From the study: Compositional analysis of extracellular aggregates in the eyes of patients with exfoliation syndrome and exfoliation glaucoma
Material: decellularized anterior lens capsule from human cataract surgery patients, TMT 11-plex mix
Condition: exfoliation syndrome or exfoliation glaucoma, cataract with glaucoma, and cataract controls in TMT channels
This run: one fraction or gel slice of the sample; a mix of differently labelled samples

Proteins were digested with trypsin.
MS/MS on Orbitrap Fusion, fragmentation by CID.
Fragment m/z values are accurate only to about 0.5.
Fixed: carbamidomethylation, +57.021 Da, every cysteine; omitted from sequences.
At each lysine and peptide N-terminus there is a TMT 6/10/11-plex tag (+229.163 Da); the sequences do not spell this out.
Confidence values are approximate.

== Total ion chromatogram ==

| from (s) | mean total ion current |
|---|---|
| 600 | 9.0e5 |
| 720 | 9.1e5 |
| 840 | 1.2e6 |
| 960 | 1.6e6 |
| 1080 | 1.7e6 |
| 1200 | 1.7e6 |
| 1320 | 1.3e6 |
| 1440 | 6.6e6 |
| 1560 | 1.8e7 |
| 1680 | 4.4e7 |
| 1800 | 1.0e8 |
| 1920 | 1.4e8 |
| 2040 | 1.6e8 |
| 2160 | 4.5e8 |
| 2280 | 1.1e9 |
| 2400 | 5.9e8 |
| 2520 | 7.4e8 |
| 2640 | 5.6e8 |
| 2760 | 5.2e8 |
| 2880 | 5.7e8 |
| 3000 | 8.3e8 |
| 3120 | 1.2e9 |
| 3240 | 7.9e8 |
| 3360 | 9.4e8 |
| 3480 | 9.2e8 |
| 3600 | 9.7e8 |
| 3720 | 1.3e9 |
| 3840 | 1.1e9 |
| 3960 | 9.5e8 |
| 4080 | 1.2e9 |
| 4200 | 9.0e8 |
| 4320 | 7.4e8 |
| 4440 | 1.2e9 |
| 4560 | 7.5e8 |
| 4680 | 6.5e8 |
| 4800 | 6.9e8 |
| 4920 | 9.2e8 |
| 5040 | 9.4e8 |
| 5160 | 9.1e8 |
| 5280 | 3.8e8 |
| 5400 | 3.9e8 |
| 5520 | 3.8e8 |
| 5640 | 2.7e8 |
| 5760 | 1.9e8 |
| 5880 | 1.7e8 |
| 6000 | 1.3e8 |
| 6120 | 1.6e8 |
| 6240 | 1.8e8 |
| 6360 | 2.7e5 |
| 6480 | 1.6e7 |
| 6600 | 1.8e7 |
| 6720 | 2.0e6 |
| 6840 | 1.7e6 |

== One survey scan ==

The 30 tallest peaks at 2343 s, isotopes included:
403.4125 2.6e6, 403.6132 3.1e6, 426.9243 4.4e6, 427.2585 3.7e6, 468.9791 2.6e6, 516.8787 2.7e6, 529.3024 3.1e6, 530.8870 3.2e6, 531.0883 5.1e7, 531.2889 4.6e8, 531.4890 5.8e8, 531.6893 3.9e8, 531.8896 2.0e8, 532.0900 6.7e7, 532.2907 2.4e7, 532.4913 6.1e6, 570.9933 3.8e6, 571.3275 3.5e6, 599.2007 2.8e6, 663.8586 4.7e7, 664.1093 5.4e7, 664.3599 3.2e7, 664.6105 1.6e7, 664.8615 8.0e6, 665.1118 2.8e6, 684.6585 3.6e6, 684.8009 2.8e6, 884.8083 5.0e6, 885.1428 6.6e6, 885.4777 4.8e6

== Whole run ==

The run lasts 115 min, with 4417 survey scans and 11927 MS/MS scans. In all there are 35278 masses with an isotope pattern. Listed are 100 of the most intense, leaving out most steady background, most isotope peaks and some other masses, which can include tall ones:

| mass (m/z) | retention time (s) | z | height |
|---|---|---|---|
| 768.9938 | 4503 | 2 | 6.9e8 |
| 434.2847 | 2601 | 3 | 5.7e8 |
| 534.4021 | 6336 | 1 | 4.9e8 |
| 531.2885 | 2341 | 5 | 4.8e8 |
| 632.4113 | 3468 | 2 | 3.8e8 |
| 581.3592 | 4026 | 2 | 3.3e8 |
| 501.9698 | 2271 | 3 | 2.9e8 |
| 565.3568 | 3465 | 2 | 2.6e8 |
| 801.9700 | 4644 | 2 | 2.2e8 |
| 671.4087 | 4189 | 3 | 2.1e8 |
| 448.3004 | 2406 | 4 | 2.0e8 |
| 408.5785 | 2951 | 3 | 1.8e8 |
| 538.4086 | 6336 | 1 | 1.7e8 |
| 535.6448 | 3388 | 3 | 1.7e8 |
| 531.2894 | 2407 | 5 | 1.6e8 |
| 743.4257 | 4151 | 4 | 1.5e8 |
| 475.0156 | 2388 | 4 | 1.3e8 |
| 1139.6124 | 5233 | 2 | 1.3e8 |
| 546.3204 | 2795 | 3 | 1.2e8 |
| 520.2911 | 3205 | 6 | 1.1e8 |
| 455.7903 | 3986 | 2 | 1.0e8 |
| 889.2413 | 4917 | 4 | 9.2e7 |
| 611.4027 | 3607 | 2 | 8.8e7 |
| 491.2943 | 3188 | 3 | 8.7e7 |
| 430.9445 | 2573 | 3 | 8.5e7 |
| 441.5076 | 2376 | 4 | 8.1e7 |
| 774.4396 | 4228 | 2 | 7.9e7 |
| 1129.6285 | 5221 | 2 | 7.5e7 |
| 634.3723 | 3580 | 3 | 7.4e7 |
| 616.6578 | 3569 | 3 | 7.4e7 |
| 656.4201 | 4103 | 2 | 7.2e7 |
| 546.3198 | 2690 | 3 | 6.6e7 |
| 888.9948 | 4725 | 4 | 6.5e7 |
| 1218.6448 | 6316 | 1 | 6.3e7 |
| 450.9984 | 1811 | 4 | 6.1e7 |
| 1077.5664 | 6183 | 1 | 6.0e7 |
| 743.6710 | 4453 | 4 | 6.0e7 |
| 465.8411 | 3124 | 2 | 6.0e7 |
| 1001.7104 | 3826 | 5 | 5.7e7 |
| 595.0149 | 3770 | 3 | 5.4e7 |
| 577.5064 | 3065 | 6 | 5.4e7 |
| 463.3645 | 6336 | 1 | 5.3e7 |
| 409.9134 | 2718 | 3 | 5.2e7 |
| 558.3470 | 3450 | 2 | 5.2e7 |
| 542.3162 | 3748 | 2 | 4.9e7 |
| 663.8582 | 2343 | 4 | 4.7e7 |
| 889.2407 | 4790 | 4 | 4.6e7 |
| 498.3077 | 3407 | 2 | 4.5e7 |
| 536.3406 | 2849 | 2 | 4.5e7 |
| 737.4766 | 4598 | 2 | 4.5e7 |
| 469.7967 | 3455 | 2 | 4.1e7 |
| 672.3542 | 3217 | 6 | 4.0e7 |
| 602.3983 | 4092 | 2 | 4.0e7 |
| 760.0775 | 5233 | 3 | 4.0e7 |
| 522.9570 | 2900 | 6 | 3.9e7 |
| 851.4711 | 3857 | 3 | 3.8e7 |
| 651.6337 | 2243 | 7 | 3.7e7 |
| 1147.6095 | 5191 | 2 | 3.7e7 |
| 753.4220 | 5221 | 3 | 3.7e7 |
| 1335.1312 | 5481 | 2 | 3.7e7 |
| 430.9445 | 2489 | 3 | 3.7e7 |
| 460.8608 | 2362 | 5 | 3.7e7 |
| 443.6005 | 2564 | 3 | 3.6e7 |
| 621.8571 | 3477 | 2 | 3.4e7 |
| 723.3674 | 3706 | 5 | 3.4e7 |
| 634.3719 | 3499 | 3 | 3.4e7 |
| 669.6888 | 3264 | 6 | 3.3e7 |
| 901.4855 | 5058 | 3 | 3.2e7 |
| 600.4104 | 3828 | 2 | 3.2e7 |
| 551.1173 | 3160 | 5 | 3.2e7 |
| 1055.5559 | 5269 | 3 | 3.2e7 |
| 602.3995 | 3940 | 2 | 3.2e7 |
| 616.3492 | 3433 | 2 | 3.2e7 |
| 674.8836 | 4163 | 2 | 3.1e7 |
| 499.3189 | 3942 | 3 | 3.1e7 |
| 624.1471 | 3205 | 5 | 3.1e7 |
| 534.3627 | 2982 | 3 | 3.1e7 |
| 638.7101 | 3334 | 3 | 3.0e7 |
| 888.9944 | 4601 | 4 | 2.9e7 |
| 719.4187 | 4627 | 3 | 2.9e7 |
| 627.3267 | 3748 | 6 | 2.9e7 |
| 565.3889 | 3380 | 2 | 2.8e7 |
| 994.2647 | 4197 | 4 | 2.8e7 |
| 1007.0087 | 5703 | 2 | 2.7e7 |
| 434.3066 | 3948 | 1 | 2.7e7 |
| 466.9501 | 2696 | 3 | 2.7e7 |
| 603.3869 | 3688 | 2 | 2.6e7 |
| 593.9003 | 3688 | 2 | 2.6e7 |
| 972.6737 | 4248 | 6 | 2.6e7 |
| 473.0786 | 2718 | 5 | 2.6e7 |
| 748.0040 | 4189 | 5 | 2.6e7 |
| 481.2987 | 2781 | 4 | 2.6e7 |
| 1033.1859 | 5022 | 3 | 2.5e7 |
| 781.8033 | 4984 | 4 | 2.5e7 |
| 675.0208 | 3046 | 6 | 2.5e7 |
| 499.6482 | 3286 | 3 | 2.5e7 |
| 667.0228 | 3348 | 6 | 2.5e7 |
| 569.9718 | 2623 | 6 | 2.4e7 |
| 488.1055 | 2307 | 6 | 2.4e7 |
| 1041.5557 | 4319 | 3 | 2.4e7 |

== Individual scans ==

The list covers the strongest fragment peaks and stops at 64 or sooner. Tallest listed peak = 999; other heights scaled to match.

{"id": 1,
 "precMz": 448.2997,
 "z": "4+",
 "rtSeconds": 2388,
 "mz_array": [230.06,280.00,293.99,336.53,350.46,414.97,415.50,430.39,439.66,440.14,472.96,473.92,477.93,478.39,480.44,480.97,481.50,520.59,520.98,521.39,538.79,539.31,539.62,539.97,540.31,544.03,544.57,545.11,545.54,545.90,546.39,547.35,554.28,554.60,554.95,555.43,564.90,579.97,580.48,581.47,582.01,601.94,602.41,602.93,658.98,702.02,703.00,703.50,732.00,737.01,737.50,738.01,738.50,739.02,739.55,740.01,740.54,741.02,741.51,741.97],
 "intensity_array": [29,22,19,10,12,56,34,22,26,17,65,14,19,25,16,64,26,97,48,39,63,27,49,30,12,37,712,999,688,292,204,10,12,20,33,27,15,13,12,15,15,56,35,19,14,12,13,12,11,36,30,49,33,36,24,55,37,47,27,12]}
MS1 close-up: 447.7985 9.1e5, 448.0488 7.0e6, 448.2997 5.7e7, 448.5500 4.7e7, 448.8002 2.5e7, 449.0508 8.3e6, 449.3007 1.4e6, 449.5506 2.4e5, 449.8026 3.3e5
Interpretation: KLEMKPK (fairly confident)
Source protein: C-X-C motif chemokine 14 (CXCL14, O95715)
Ion assignments: y6²⁺ at 602.41

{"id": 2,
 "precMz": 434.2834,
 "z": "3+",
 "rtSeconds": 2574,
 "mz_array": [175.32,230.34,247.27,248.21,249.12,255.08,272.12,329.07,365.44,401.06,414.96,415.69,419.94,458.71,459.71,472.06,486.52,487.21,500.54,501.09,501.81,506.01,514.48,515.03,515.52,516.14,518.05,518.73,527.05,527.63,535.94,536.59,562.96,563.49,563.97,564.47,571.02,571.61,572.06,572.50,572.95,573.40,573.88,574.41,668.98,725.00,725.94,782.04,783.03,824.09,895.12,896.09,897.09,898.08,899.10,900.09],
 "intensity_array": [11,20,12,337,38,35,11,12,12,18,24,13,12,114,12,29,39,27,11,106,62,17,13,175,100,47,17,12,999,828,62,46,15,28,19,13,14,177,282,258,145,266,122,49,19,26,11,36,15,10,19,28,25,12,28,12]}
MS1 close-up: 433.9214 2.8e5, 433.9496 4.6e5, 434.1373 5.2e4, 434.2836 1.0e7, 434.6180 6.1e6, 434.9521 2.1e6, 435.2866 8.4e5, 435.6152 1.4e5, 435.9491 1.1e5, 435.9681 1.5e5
Interpretation: ELKSIPR (tentative); EIKSLPR (tentative)
Mass alone cannot separate the I and L versions.
Source protein: Phosphatidylinositol 3-kinase C2 domain-containing subunit gamma (PIK3C2G, O75747) (or a close relative)
Ion assignments (top candidate): y2-NH3 at 255.08, b4²⁺ at 458.71, b5²⁺ at 515.52

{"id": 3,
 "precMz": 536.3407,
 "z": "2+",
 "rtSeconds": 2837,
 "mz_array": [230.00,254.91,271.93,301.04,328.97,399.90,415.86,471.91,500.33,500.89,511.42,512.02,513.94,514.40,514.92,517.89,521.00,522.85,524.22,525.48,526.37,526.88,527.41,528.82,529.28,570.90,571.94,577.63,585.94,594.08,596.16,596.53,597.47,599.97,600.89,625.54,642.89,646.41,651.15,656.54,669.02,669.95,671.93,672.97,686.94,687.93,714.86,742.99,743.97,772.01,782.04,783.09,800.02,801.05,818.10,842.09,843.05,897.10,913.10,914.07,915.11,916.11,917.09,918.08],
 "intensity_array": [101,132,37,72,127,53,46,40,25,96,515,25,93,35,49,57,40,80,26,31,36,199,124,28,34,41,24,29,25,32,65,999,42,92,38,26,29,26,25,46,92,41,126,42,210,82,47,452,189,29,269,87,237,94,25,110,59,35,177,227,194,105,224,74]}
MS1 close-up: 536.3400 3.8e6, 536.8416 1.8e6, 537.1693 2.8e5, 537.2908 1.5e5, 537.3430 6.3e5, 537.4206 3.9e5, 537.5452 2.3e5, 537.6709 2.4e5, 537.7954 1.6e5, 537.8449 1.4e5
Interpretation: VATVSLPR (confident)
Source protein: Trypsin (P00761, Sus scrofa), a common contaminant
Ion assignments: y2 at 271.93, b1 at 328.97, b2 at 399.90, y4 at 471.91, b3 at 500.89, precursor-H2O²⁺ at 526.88, y5 at 570.90, b4 at 599.97, b4 isotope at 600.89, b5-H2O at 669.02, b5-H2O isotope at 669.95, y6 at 671.93, y6 isotope at 672.97, b5 at 686.94, b5 isotope at 687.93, y7 at 742.99, y7 isotope at 743.97, b6-H2O at 782.04, b6-H2O isotope at 783.09, b6 at 800.02, b6 isotope at 801.05, b7 at 897.10

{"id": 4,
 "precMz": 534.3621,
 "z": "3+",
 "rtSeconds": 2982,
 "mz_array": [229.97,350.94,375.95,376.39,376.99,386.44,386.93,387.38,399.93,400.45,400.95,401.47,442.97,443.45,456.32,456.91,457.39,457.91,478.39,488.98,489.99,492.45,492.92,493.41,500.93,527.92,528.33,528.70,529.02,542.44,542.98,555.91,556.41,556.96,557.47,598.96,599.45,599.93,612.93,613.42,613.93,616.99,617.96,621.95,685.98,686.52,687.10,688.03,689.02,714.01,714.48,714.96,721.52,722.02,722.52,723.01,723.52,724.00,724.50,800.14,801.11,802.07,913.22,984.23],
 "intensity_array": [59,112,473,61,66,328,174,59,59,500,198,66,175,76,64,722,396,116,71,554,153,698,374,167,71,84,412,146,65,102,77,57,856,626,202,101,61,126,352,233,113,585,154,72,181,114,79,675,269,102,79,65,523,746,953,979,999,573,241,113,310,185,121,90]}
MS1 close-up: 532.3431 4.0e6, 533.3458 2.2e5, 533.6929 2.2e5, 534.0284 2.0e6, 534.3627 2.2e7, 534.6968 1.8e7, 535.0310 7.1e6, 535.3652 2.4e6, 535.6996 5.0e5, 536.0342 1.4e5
Interpretation: KGGVLAQIK (fairly confident)
Source protein: C-type lectin domain family 18 member B (CLEC18B, Q6UXF7) (or a close relative)
Ion assignments: b3²⁺ at 350.94, y1 at 375.95, b4²⁺ at 400.45, b5²⁺ at 456.91, y2 at 488.98, y2 isotope at 489.99, b6²⁺ at 492.45, precursor-H2O³⁺ at 528.33, b7²⁺ at 556.41, y3-H2O at 598.96, b8²⁺ at 612.93, y3 at 616.99, y3 isotope at 617.96, y4 at 688.03, y4 isotope at 689.02, b4 at 800.14, y5 at 801.11, y5 isotope at 802.07, b5 at 913.22, b6 at 984.23

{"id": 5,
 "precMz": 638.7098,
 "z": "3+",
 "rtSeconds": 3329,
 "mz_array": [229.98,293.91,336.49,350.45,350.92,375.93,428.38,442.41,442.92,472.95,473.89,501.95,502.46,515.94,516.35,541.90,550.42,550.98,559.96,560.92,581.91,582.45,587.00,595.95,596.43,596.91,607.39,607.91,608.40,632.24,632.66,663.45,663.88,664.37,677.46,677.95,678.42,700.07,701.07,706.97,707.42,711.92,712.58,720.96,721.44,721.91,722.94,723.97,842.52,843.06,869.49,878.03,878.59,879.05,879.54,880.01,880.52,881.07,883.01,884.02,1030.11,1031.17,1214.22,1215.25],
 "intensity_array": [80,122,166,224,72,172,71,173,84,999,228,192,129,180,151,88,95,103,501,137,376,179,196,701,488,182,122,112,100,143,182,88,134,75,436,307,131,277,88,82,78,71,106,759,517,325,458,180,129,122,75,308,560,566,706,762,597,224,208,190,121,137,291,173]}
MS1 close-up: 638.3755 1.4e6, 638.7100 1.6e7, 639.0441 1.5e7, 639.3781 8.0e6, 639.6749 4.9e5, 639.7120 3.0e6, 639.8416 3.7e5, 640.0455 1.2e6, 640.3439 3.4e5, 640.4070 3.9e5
Interpretation: KIPSFCYSPK (confident)
Source protein: Tissue factor pathway inhibitor 2 (TFPI2, P48307)
Ion assignments: b1²⁺ at 293.91, b2²⁺ at 350.45, y1 at 375.93, b4²⁺ or y5²⁺ at 442.41, y2 at 472.95, y2 isotope at 473.89, b5²⁺ at 516.35, y3-H2O at 541.90, y3 at 559.96, y3 isotope at 560.92, b1 at 587.00, b6²⁺ at 595.95, y8²⁺ at 607.39, precursor-H2O³⁺ at 632.66, y9²⁺ at 663.88, b7²⁺ at 677.46, b2 at 700.07, b2 isotope at 701.07, b8-H2O²⁺ at 711.92, b8²⁺ at 720.96, y4 at 722.94, y4 isotope at 723.97, y5 at 883.01, y6 at 1030.11, y8 at 1214.22, y8 isotope at 1215.25

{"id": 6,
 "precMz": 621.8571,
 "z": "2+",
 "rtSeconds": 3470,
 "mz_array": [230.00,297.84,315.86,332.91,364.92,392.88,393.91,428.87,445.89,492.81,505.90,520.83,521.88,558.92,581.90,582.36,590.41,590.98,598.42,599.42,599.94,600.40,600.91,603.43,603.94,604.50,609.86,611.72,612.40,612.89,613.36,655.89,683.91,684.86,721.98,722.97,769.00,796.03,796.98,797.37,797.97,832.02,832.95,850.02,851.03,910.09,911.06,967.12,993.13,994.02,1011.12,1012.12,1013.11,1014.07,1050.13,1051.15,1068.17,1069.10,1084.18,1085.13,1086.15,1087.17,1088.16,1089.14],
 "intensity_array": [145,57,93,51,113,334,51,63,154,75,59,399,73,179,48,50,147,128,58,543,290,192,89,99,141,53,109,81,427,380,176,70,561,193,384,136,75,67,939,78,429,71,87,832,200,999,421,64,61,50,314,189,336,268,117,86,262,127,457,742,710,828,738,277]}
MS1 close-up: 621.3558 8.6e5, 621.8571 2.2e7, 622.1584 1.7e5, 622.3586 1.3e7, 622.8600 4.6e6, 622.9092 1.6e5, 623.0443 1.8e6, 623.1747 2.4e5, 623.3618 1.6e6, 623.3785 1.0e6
Interpretation: YQYLLTGR (confident)
Source protein: Metalloproteinase inhibitor 3 (TIMP3, P35625)
Ion assignments: y3-NH3 at 315.86, y3 at 332.91, a1 at 364.92, b1 at 392.88, b1 isotope at 393.91, y4-NH3 at 428.87, y4 at 445.89, a2 at 492.81, b2 at 520.83, b2 isotope at 521.88, y5 at 558.92, precursor-H2O²⁺ at 612.40, a3 at 655.89, b3 at 683.91, b3 isotope at 684.86, y6 at 721.98, y6 isotope at 722.97, a4 at 769.00, b4 at 796.98, y7-H2O at 832.02, y7 at 850.02, y7 isotope at 851.03, b5 at 910.09, b5 isotope at 911.06, b6-H2O at 993.13, b6-H2O isotope at 994.02, b6 at 1011.12, b6 isotope at 1012.12, b7-H2O at 1050.13, b7 at 1068.17, b7 isotope at 1069.10

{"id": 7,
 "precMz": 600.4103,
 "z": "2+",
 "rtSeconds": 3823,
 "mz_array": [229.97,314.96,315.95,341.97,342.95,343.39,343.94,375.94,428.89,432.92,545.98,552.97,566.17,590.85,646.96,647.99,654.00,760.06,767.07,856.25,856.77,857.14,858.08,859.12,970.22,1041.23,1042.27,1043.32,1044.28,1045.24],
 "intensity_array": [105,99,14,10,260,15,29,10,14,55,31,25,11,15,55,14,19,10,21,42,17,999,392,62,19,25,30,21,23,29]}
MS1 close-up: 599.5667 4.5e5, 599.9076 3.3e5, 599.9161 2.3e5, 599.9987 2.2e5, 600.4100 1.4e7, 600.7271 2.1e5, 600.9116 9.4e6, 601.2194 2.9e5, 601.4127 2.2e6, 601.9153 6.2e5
Interpretation: IPITLGK (confident)
Source protein: Hepatic triacylglycerol lipase (LIPC, P11150)
Ion assignments: a1 at 314.96, b1 at 342.95, y1 at 375.94, y2 at 432.92, y3 at 545.98, b3 at 552.97, y4 at 646.96, y4 isotope at 647.99, b5 at 767.07, y6 at 857.14, y6 isotope at 858.08

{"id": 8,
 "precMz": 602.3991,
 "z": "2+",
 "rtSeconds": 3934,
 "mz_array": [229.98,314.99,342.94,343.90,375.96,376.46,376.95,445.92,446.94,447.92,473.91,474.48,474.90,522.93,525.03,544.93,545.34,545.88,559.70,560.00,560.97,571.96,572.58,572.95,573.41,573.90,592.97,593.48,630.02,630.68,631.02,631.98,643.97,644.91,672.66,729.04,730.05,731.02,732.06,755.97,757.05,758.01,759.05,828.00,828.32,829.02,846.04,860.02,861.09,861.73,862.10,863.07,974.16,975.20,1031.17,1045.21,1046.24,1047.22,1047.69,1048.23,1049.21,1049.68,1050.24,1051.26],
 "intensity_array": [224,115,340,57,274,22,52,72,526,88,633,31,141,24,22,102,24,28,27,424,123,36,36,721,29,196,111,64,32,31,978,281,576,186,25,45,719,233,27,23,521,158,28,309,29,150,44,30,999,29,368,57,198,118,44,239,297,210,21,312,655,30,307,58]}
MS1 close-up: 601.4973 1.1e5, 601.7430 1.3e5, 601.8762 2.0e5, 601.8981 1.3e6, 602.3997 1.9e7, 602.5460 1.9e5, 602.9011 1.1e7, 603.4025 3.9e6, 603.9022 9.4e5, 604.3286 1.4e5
Interpretation: LMVALAK (fairly confident)
Source protein: Annexin A2 (ANXA2, P07355) (or a close relative)
Ion assignments: a1 at 314.99, b1 at 342.94, y1 at 375.96, a2 at 445.92, y2 at 446.94, y2 isotope at 447.92, b2 at 473.91, a3 at 544.93, y3 at 560.00, y3 isotope at 560.97, b3 at 572.95, precursor-H2O²⁺ at 592.97, y4 at 631.02, y4 isotope at 631.98, b4 at 643.97, b4 isotope at 644.91, y5 at 730.05, y5 isotope at 731.02, b5 at 757.05, b5 isotope at 758.01, y6 at 861.09

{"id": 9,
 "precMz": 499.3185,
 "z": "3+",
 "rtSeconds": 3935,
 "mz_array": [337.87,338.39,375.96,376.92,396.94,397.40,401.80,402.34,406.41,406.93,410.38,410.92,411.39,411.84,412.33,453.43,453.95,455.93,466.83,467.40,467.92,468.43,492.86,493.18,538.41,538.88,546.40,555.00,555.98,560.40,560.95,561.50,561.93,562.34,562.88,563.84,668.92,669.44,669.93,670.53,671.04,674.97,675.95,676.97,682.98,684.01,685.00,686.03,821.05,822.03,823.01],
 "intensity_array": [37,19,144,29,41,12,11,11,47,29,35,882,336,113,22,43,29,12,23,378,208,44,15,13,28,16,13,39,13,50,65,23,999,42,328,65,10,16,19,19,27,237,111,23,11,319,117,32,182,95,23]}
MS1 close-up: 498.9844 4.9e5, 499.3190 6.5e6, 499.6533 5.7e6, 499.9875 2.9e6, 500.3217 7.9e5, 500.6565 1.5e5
Interpretation: LLVEHIWK (fairly confident)
Source protein: Retinol-binding protein 3 (RBP3, P10745)
Ion assignments: y1 at 375.96, y1 isotope at 376.92, y4²⁺ at 406.41, b5²⁺ at 410.92, b6²⁺ at 467.40, b3 at 555.00, b3 isotope at 555.98, y2 at 561.93, y3 at 674.97, y3 isotope at 675.95, b4 at 684.01, b4 isotope at 685.00, b5 at 821.05, b5 isotope at 822.03

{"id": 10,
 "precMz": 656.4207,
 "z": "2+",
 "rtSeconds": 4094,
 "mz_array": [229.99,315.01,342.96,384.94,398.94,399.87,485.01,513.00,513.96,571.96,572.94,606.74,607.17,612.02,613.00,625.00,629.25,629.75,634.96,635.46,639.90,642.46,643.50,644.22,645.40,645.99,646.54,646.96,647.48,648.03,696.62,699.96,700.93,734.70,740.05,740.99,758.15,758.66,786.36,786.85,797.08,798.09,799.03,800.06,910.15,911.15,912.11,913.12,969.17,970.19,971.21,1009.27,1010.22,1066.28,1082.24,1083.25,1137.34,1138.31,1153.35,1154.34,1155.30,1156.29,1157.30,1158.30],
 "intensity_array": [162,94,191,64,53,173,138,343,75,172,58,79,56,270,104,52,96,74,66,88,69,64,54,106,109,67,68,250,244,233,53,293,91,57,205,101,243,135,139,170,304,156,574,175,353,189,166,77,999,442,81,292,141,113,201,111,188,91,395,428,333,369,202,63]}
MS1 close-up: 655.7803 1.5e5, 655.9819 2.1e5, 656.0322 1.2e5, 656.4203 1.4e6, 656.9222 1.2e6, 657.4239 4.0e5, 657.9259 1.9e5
Interpretation: LGIVQGIVGAR (confident)
Source protein: Laminin subunit beta-2 (LAMB2, P55268)
Ion assignments: a1 at 315.01, b1 at 342.96, y4-NH3 at 384.94, b2 at 399.87, a3 at 485.01, b3 at 513.00, b3 isotope at 513.96, y6 at 571.96, y6 isotope at 572.94, b4 at 612.02, b4 isotope at 613.00, precursor-H2O²⁺ at 646.96, y7 at 699.96, y7 isotope at 700.93, b5 at 740.05, b5 isotope at 740.99, b6 at 797.08, b6 isotope at 798.09, y8 at 799.03, y8 isotope at 800.06, b7 at 910.15, b7 isotope at 911.15, y10 at 969.17, y10 isotope at 970.19, b8 at 1009.27, b8 isotope at 1010.22, b9 at 1066.28, b10 at 1137.34, b10 isotope at 1138.31

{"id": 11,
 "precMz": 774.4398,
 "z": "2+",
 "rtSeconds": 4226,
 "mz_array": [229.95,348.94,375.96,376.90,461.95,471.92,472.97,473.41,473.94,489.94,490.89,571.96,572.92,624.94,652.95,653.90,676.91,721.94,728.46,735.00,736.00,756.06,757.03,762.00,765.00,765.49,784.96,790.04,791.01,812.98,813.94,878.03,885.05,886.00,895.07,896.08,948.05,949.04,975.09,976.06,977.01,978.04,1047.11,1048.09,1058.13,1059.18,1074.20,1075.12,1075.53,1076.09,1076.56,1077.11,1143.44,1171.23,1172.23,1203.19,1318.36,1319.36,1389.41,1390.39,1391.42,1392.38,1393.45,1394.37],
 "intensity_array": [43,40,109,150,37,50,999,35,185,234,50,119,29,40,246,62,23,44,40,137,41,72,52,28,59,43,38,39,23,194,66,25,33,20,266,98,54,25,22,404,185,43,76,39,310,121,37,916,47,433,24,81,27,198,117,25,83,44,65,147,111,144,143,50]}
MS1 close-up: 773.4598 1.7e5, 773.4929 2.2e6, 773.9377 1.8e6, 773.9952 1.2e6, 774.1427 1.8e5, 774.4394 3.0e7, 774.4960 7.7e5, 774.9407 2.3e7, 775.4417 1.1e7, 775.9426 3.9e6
Interpretation: FLYCYVPK (confident)
Source protein: Carbohydrate sulfotransferase 14 (CHST14, Q8NCH0)
Ion assignments: a1 at 348.94, y1 at 375.96, b1 at 376.90, a2 at 461.95, b2-H2O at 471.92, y2 at 472.97, b2 at 489.94, b2 isotope at 490.89, y3 at 571.96, y3 isotope at 572.92, a3 at 624.94, b3 at 652.95, b3 isotope at 653.90, y4 at 735.00, y4 isotope at 736.00, precursor-H2O²⁺ at 765.00, b4 at 812.98, b4 isotope at 813.94, y5-NH3 at 878.03, y5 at 895.07, y5 isotope at 896.08, a5 at 948.05, b5 at 976.06, b5 isotope at 977.01, y6 at 1058.13, y6 isotope at 1059.18, b6 at 1075.12, y7 at 1171.23, b7 at 1172.23

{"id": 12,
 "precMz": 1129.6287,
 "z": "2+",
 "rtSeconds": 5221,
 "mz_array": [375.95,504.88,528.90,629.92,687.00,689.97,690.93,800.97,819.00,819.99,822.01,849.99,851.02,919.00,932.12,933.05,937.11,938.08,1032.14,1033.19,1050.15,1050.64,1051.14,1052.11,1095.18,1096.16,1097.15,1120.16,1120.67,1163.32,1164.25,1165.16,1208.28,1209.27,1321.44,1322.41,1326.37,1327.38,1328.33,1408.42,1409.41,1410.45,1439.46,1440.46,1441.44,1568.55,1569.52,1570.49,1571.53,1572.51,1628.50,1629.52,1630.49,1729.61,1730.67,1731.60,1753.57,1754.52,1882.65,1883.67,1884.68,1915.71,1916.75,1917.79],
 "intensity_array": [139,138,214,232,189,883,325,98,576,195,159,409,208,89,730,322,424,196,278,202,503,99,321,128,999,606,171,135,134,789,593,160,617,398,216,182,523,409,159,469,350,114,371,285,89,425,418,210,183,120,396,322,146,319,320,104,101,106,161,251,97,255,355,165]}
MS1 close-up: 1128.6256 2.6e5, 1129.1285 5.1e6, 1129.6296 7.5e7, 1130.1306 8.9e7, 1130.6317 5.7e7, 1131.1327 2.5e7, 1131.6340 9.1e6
Interpretation: LWTGYSLLYLEGQEK (confident)
Source protein: Collagen alpha-4(IV) chain (COL4A4, P53420)
Ion assignments: y1 at 375.95, y2 at 504.88, b2 at 528.90, b3 at 629.92, b4 at 687.00, y4 at 689.97, y4 isotope at 690.93, y5-H2O at 800.97, y5 at 819.00, y5 isotope at 819.99, a5 at 822.01, b5 at 849.99, b5 isotope at 851.02, b6-H2O at 919.00, y6 at 932.12, y6 isotope at 933.05, b6 at 937.11, b6 isotope at 938.08, b7-H2O at 1032.14, b7-H2O isotope at 1033.19, b7 at 1050.15, y7 at 1095.18, y7 isotope at 1096.16, precursor-H2O²⁺ at 1120.16, b8 at 1163.32, b8 isotope at 1164.25, y8 at 1208.28, y8 isotope at 1209.27, y9 at 1321.44, y9 isotope at 1322.41, b9 at 1326.37, b9 isotope at 1327.38, y10 at 1408.42, y10 isotope at 1409.41, b10 at 1439.46, b10 isotope at 1440.46, b11 at 1568.55, b11 isotope at 1569.52, y11 at 1571.53, y11 isotope at 1572.51, y12 at 1628.50, y12 isotope at 1629.52, y13 at 1729.61, y13 isotope at 1730.67, b13 at 1753.57, b13 isotope at 1754.52, b14 at 1882.65, y14 at 1915.71, y14 isotope at 1916.75

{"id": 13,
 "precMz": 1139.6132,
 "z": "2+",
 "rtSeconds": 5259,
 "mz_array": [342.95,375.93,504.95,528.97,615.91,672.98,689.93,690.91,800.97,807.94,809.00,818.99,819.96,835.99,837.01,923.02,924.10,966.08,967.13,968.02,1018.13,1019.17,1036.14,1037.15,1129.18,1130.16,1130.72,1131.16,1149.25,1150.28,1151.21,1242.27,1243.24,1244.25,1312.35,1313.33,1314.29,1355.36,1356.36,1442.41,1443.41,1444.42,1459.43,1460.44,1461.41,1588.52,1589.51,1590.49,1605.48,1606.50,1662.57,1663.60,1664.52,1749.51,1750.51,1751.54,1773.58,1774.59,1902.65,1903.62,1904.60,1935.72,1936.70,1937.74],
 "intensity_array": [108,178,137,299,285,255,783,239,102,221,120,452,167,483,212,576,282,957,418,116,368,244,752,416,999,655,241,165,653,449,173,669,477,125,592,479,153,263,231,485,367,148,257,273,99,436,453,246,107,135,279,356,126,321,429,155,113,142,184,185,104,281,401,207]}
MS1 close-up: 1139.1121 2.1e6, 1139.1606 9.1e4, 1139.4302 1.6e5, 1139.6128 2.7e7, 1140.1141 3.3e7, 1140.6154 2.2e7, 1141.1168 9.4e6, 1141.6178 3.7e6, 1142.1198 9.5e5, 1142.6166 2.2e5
Interpretation: LWSGYSLLYFEGQEK (confident)
Source protein: Collagen alpha-2(IV) chain (COL4A2, P08572)
Ion assignments: b1 at 342.95, y1 at 375.93, y2 at 504.95, b2 at 528.97, b3 at 615.91, b4 at 672.98, y4 at 689.93, y4 isotope at 690.91, y5-H2O at 800.97, y5 at 818.99, y5 isotope at 819.96, b5 at 835.99, b5 isotope at 837.01, b6 at 923.02, b6 isotope at 924.10, y6 at 966.08, y6 isotope at 967.13, b7-H2O at 1018.13, b7-H2O isotope at 1019.17, b7 at 1036.14, b7 isotope at 1037.15, y7 at 1129.18, b8 at 1149.25, b8 isotope at 1150.28, y8 at 1242.27, y8 isotope at 1243.24, b9 at 1312.35, b9 isotope at 1313.33, y9 at 1355.36, y9 isotope at 1356.36, y10 at 1442.41, y10 isotope at 1443.41, b10 at 1459.43, b10 isotope at 1460.44, b11 at 1588.52, b11 isotope at 1589.51, y11 at 1605.48, y12 at 1662.57, y12 isotope at 1663.60, y13 at 1749.51, y13 isotope at 1750.51, b13 at 1773.58, b13 isotope at 1774.59, b14 at 1902.65, b14 isotope at 1903.62, y14 at 1935.72, y14 isotope at 1936.70

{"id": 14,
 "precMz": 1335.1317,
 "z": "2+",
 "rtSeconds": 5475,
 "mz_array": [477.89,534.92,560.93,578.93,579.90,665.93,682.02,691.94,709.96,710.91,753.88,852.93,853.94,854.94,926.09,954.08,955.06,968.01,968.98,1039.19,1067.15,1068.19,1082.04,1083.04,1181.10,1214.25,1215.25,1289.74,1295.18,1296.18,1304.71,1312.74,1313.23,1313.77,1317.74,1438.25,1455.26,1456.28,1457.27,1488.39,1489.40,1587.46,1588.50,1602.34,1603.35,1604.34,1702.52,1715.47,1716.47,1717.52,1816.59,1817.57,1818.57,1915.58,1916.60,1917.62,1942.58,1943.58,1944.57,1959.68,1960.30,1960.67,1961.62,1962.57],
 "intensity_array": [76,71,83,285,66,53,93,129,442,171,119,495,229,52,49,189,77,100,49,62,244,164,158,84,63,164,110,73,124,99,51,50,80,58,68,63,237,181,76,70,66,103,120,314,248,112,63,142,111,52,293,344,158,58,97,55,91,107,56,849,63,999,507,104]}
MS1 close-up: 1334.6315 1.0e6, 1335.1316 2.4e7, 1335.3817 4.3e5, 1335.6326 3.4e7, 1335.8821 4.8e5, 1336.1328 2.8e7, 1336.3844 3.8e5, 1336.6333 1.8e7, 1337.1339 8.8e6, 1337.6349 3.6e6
Interpretation: FTTMPFLFCNVNDVCNFASR (confident)
Source protein: Collagen alpha-3(IV) chain (COL4A3, Q01955)
Ion assignments: b2 at 477.89, b3-H2O at 560.93, b3 at 578.93, b3 isotope at 579.90, a4 at 682.02, b4-H2O at 691.94, b4 at 709.96, b4 isotope at 710.91, y6 at 753.88, y7 at 852.93, y7 isotope at 853.94, a6 at 926.09, b6 at 954.08, b6 isotope at 955.06, y8 at 968.01, y8 isotope at 968.98, a7 at 1039.19, b7 at 1067.15, b7 isotope at 1068.19, y9 at 1082.04, y9 isotope at 1083.04, y10 at 1181.10, b8 at 1214.25, b8 isotope at 1215.25, y11 at 1295.18, y11 isotope at 1296.18, y12-NH3 at 1438.25, y12 at 1455.26, y12 isotope at 1456.28, b10 at 1488.39, b10 isotope at 1489.40, b11 at 1587.46, b11 isotope at 1588.50, y13 at 1602.34, y13 isotope at 1603.35, y14 at 1715.47, y14 isotope at 1716.47, b13 at 1816.59, b13 isotope at 1817.57, b14 at 1915.58, y16 at 1959.68

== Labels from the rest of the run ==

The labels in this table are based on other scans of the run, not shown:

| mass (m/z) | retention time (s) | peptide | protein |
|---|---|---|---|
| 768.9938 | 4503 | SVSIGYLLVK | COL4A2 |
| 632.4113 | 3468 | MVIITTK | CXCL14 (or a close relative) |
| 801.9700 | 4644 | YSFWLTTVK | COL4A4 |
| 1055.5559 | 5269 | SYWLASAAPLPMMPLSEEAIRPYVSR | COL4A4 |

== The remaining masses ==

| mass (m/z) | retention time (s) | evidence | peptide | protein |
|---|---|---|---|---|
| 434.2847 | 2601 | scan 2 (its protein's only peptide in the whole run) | ELKSIPR (I or L uncertain) | PIK3C2G (or a close relative) (rests on one peptide) |
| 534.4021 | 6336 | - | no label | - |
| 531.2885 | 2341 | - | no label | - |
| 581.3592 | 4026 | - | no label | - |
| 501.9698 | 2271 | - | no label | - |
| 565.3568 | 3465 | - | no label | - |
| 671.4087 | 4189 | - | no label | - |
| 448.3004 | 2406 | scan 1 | KLEMKPK | CXCL14 |
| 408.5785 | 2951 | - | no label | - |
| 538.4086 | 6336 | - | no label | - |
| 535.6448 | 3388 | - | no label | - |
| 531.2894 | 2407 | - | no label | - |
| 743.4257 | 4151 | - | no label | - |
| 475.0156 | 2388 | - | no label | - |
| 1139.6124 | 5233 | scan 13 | LWSGYSLLYFEGQEK | COL4A2 |
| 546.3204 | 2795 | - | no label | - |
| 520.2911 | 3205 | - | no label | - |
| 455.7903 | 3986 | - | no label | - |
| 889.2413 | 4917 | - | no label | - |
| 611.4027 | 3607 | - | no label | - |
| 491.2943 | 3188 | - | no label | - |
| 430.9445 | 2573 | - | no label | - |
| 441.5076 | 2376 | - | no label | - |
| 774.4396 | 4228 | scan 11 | FLYCYVPK | CHST14 |
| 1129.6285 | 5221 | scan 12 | LWTGYSLLYLEGQEK | COL4A4 |
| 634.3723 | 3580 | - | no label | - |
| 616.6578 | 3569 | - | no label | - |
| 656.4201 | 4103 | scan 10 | LGIVQGIVGAR | LAMB2 |
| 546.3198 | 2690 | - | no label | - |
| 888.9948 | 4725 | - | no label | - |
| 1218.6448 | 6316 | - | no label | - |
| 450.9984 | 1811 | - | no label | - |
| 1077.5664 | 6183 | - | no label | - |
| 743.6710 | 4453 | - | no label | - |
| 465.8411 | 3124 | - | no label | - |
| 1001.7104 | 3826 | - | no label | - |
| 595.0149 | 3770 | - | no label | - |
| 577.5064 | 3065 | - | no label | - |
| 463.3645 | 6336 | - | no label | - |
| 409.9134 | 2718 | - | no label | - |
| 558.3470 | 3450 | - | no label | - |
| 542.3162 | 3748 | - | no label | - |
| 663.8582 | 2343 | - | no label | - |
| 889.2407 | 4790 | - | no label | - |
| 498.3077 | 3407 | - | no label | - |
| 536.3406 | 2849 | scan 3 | VATVSLPR | Trypsin (P00761) of Sus scrofa, a contaminant |
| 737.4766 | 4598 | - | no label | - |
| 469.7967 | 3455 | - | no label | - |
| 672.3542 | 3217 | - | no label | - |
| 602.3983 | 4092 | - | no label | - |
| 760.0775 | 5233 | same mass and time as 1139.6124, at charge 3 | LWSGYSLLYFEGQEK | COL4A2 |
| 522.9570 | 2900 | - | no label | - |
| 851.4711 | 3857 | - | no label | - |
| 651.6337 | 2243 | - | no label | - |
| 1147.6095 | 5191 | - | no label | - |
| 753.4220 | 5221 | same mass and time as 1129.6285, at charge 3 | LWTGYSLLYLEGQEK | COL4A4 |
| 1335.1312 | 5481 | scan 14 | FTTMPFLFCNVNDVCNFASR | COL4A3 |
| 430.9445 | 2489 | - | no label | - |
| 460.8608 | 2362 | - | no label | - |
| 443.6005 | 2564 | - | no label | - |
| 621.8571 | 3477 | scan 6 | YQYLLTGR | TIMP3 |
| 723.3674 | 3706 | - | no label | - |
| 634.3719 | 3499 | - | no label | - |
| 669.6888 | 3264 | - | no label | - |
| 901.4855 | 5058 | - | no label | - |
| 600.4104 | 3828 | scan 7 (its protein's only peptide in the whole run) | IPITLGK | LIPC (rests on one peptide) |
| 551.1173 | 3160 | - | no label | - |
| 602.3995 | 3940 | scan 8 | LMVALAK | ANXA2 (or a close relative) |
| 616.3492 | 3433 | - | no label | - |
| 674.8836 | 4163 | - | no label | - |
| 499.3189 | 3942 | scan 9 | LLVEHIWK | RBP3 |
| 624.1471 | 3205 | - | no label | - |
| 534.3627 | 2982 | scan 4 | KGGVLAQIK | CLEC18B (or a close relative) |
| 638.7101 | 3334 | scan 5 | KIPSFCYSPK | TFPI2 |
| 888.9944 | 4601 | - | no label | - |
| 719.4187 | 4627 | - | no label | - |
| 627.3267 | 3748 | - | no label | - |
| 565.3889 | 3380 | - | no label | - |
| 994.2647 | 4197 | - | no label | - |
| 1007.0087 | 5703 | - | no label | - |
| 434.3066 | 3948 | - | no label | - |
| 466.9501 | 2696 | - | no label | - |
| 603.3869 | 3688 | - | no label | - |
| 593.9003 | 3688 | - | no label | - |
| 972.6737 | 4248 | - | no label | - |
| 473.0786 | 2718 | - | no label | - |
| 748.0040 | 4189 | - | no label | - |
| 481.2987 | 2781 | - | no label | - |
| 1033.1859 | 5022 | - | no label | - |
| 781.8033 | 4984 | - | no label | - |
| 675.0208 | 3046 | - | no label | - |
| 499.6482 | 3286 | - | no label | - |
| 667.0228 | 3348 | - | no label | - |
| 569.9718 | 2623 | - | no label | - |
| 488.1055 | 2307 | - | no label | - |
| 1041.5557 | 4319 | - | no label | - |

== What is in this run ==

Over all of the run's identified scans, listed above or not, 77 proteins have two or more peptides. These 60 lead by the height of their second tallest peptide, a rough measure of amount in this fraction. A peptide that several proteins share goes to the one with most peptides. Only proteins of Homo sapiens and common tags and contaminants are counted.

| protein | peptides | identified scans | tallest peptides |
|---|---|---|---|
| C-X-C motif chemokine 14 (CXCL14, O95715) | 3 | 23 | 3.8e8 2.0e8 7.0e5 |
| Collagen alpha-2(IV) chain (COL4A2, P08572) | 14 | 72 | 6.9e8 1.3e8 6.2e6 |
| Collagen alpha-4(IV) chain (COL4A4, P53420) | 16 | 30 | 2.2e8 7.5e7 3.2e7 |
| Collagen alpha-1(IV) chain (COL4A1, P02462) | 25 | 39 | 3.7e7 2.4e7 2.2e7 |
| Metalloproteinase inhibitor 3 (TIMP3, P35625) | 15 | 21 | 3.4e7 1.6e7 1.5e7 |
| Papilin (PAPLN, O95428) | 6 | 11 | 1.9e7 1.6e7 2.9e6 |
| Clusterin (CLU, P10909) | 6 | 13 | 3.4e7 1.4e7 1.3e6 |
| C-type lectin domain family 18 member B (CLEC18B, Q6UXF7) (or a close relative) | 3 | 5 | 3.1e7 1.4e7 0 |
| Keratin, type II cytoskeletal 1 (KRT1, P04264), a common contaminant | 15 | 20 | 1.7e7 1.3e7 1.0e7 |
| Trypsin (P00761, Sus scrofa), a common contaminant | 6 | 9 | 4.5e7 1.3e7 7.8e6 |
| Vitronectin (VTN, P04004) | 4 | 7 | 1.6e7 1.1e7 9.4e6 |
| Keratin, type II cytoskeletal 2 epidermal (KRT2, P35908), a common contaminant | 9 | 14 | 2.4e7 9.3e6 4.1e6 |
| Laminin subunit beta-2 (LAMB2, P55268) | 5 | 6 | 7.2e7 9.2e6 9.4e5 |
| Retinol-binding protein 3 (RBP3, P10745) | 3 | 3 | 3.1e7 9.1e6 9.5e5 |
| Basement membrane-specific heparan sulfate proteoglycan core protein (HSPG2, P98160) | 4 | 11 | 1.3e7 7.0e6 2.8e6 |
| Serotransferrin (TF, Q29443, Bos taurus), a common contaminant | 3 | 4 | 6.8e6 6.8e6 7.5e5 |
| Laminin subunit alpha-5 (LAMA5, O15230) | 16 | 18 | 8.3e7 6.6e6 5.1e6 |
| Collagen alpha-5(IV) chain (COL4A5, P29400) | 8 | 20 | 2.2e7 4.8e6 2.6e6 |
| Collagen alpha-3(IV) chain (COL4A3, Q01955) | 8 | 15 | 3.7e7 4.7e6 1.8e6 |
| Alpha-1,3-mannosyl-glycoprotein 2-beta-N-acetylglucosaminyltransferase (MGAT1, P26572) | 3 | 4 | 4.7e7 4.4e6 3.2e6 |
| Tissue factor pathway inhibitor 2 (TFPI2, P48307) | 2 | 3 | 3.0e7 4.1e6 |
| Protein S100-A9 (S100A9, P06702) | 4 | 4 | 6.7e6 3.9e6 2.3e6 |
| Junction plakoglobin (JUP, P14923) | 7 | 7 | 3.9e6 3.7e6 3.4e6 |
| Keratin, type I cytoskeletal 10 (KRT10, P13645), a common contaminant | 10 | 14 | 3.7e6 3.0e6 2.4e6 |
| Carbohydrate sulfotransferase 14 (CHST14, Q8NCH0) | 2 | 3 | 7.9e7 3.0e6 |
| Glutathione peroxidase 3 (GPX3, P22352) | 2 | 2 | 2.2e7 3.0e6 |
| Carboxypeptidase A6 (CPA6, Q8N4T0) | 4 | 7 | 7.6e6 2.2e6 3.7e5 |
| UPF0450 protein C17orf58 (C17orf58, Q2M2W7) | 3 | 5 | 3.0e6 2.0e6 1.9e6 |
| Transforming growth factor-beta-induced protein ig-h3 (TGFBI, Q15582) | 3 | 4 | 3.0e6 1.7e6 1.6e6 |
| Chordin-like protein 1 (CHRDL1, Q9BU40) | 3 | 3 | 1.8e6 1.6e6 0 |
| Annexin A1 (ANXA1, P04083) | 2 | 2 | 9.0e6 1.5e6 |
| Annexin A2 (ANXA2, P07355) | 5 | 5 | 3.2e7 1.4e6 9.7e5 |
| Collagen alpha-1(XVIII) chain (COL18A1, P39060) | 4 | 4 | 1.2e7 1.4e6 4.9e5 |
| Nidogen-1 (NID1, P14543) | 4 | 4 | 1.3e7 1.4e6 5.1e5 |
| Galactose-3-O-sulfotransferase 3 (GAL3ST3, Q96A11) | 3 | 4 | 6.0e6 1.4e6 2.2e5 |
| Serine protease 23 (PRSS23, O95084) | 2 | 2 | 6.5e6 1.4e6 |
| Keratin, type I cytoskeletal 9 (KRT9, P35527), a common contaminant | 2 | 2 | 5.0e6 1.4e6 |
| Annexin A6 (ANXA6, P08133) | 2 | 2 | 1.5e6 1.4e6 |
| Alpha-2-HS-glycoprotein (AHSG, P12763, Bos taurus), a common contaminant | 2 | 4 | 4.4e6 1.3e6 |
| Cathepsin D (CTSD, P07339) | 3 | 3 | 1.3e6 1.2e6 8.2e5 |
| Albumin (ALB, P02769, Bos taurus), a common contaminant | 3 | 4 | 6.6e7 1.1e6 6.1e5 |
| Glia-derived nexin (SERPINE2, P07093) | 2 | 2 | 1.4e6 1.1e6 |
| Isoform 2 of Neutral alpha-glucosidase AB (GANAB, Q14697-2) | 2 | 2 | 1.2e6 1.1e6 |
| Neuroblast differentiation-associated protein AHNAK (AHNAK, Q09666) | 3 | 3 | 6.5e6 9.6e5 7.3e5 |
| Carbohydrate sulfotransferase 11 (CHST11, Q9NPF2) | 2 | 2 | 3.1e6 9.5e5 |
| Opticin (OPTC, Q9UBM4) | 2 | 4 | 7.0e6 9.4e5 |
| Alpha-2-macroglobulin (A2M, Q7SIH1, Bos taurus), a common contaminant | 2 | 2 | 1.1e6 9.3e5 |
| Complement C4-A (C4A, P0C0L4) (or a close relative) | 3 | 3 | 9.6e5 9.0e5 7.4e5 |
| Prolargin (PRELP, P51888) | 3 | 3 | 5.4e6 8.4e5 5.7e5 |
| Apolipoprotein A-I (APOA1, P15497, Bos taurus), a common contaminant | 3 | 3 | 3.2e6 7.4e5 6.0e5 |
| ADP-ribosylation factor 1 (ARF1, P84077) (or a close relative) | 2 | 2 | 3.7e6 6.6e5 |
| Insulin-like growth factor-binding protein complex acid labile subunit (IGFALS, P35858) | 3 | 4 | 7.9e5 6.2e5 4.5e5 |
| Tripeptidyl-peptidase 1 (TPP1, O14773) | 2 | 2 | 2.9e6 5.5e5 |
| Caspase-14 (CASP14, P31944), a common contaminant | 2 | 2 | 3.4e6 3.9e5 |
| Keratin, type II cytoskeletal 5 (KRT5, P13647), a common contaminant | 2 | 2 | 5.4e5 3.4e5 |
| Desmoglein-1 (DSG1, Q02413), a common contaminant | 2 | 2 | 3.5e5 3.1e5 |
| Melanocyte protein PMEL (PMEL, P40967) | 2 | 2 | 3.1e6 2.9e5 |
| Transketolase (TKT, P29401) | 2 | 3 | 5.0e6 2.8e5 |
| Serpin B3 (SERPINB3, P29508) | 2 | 2 | 1.9e6 2.7e5 |
| Vimentin (VIM, P08670) | 2 | 2 | 1.0e6 2.5e5 |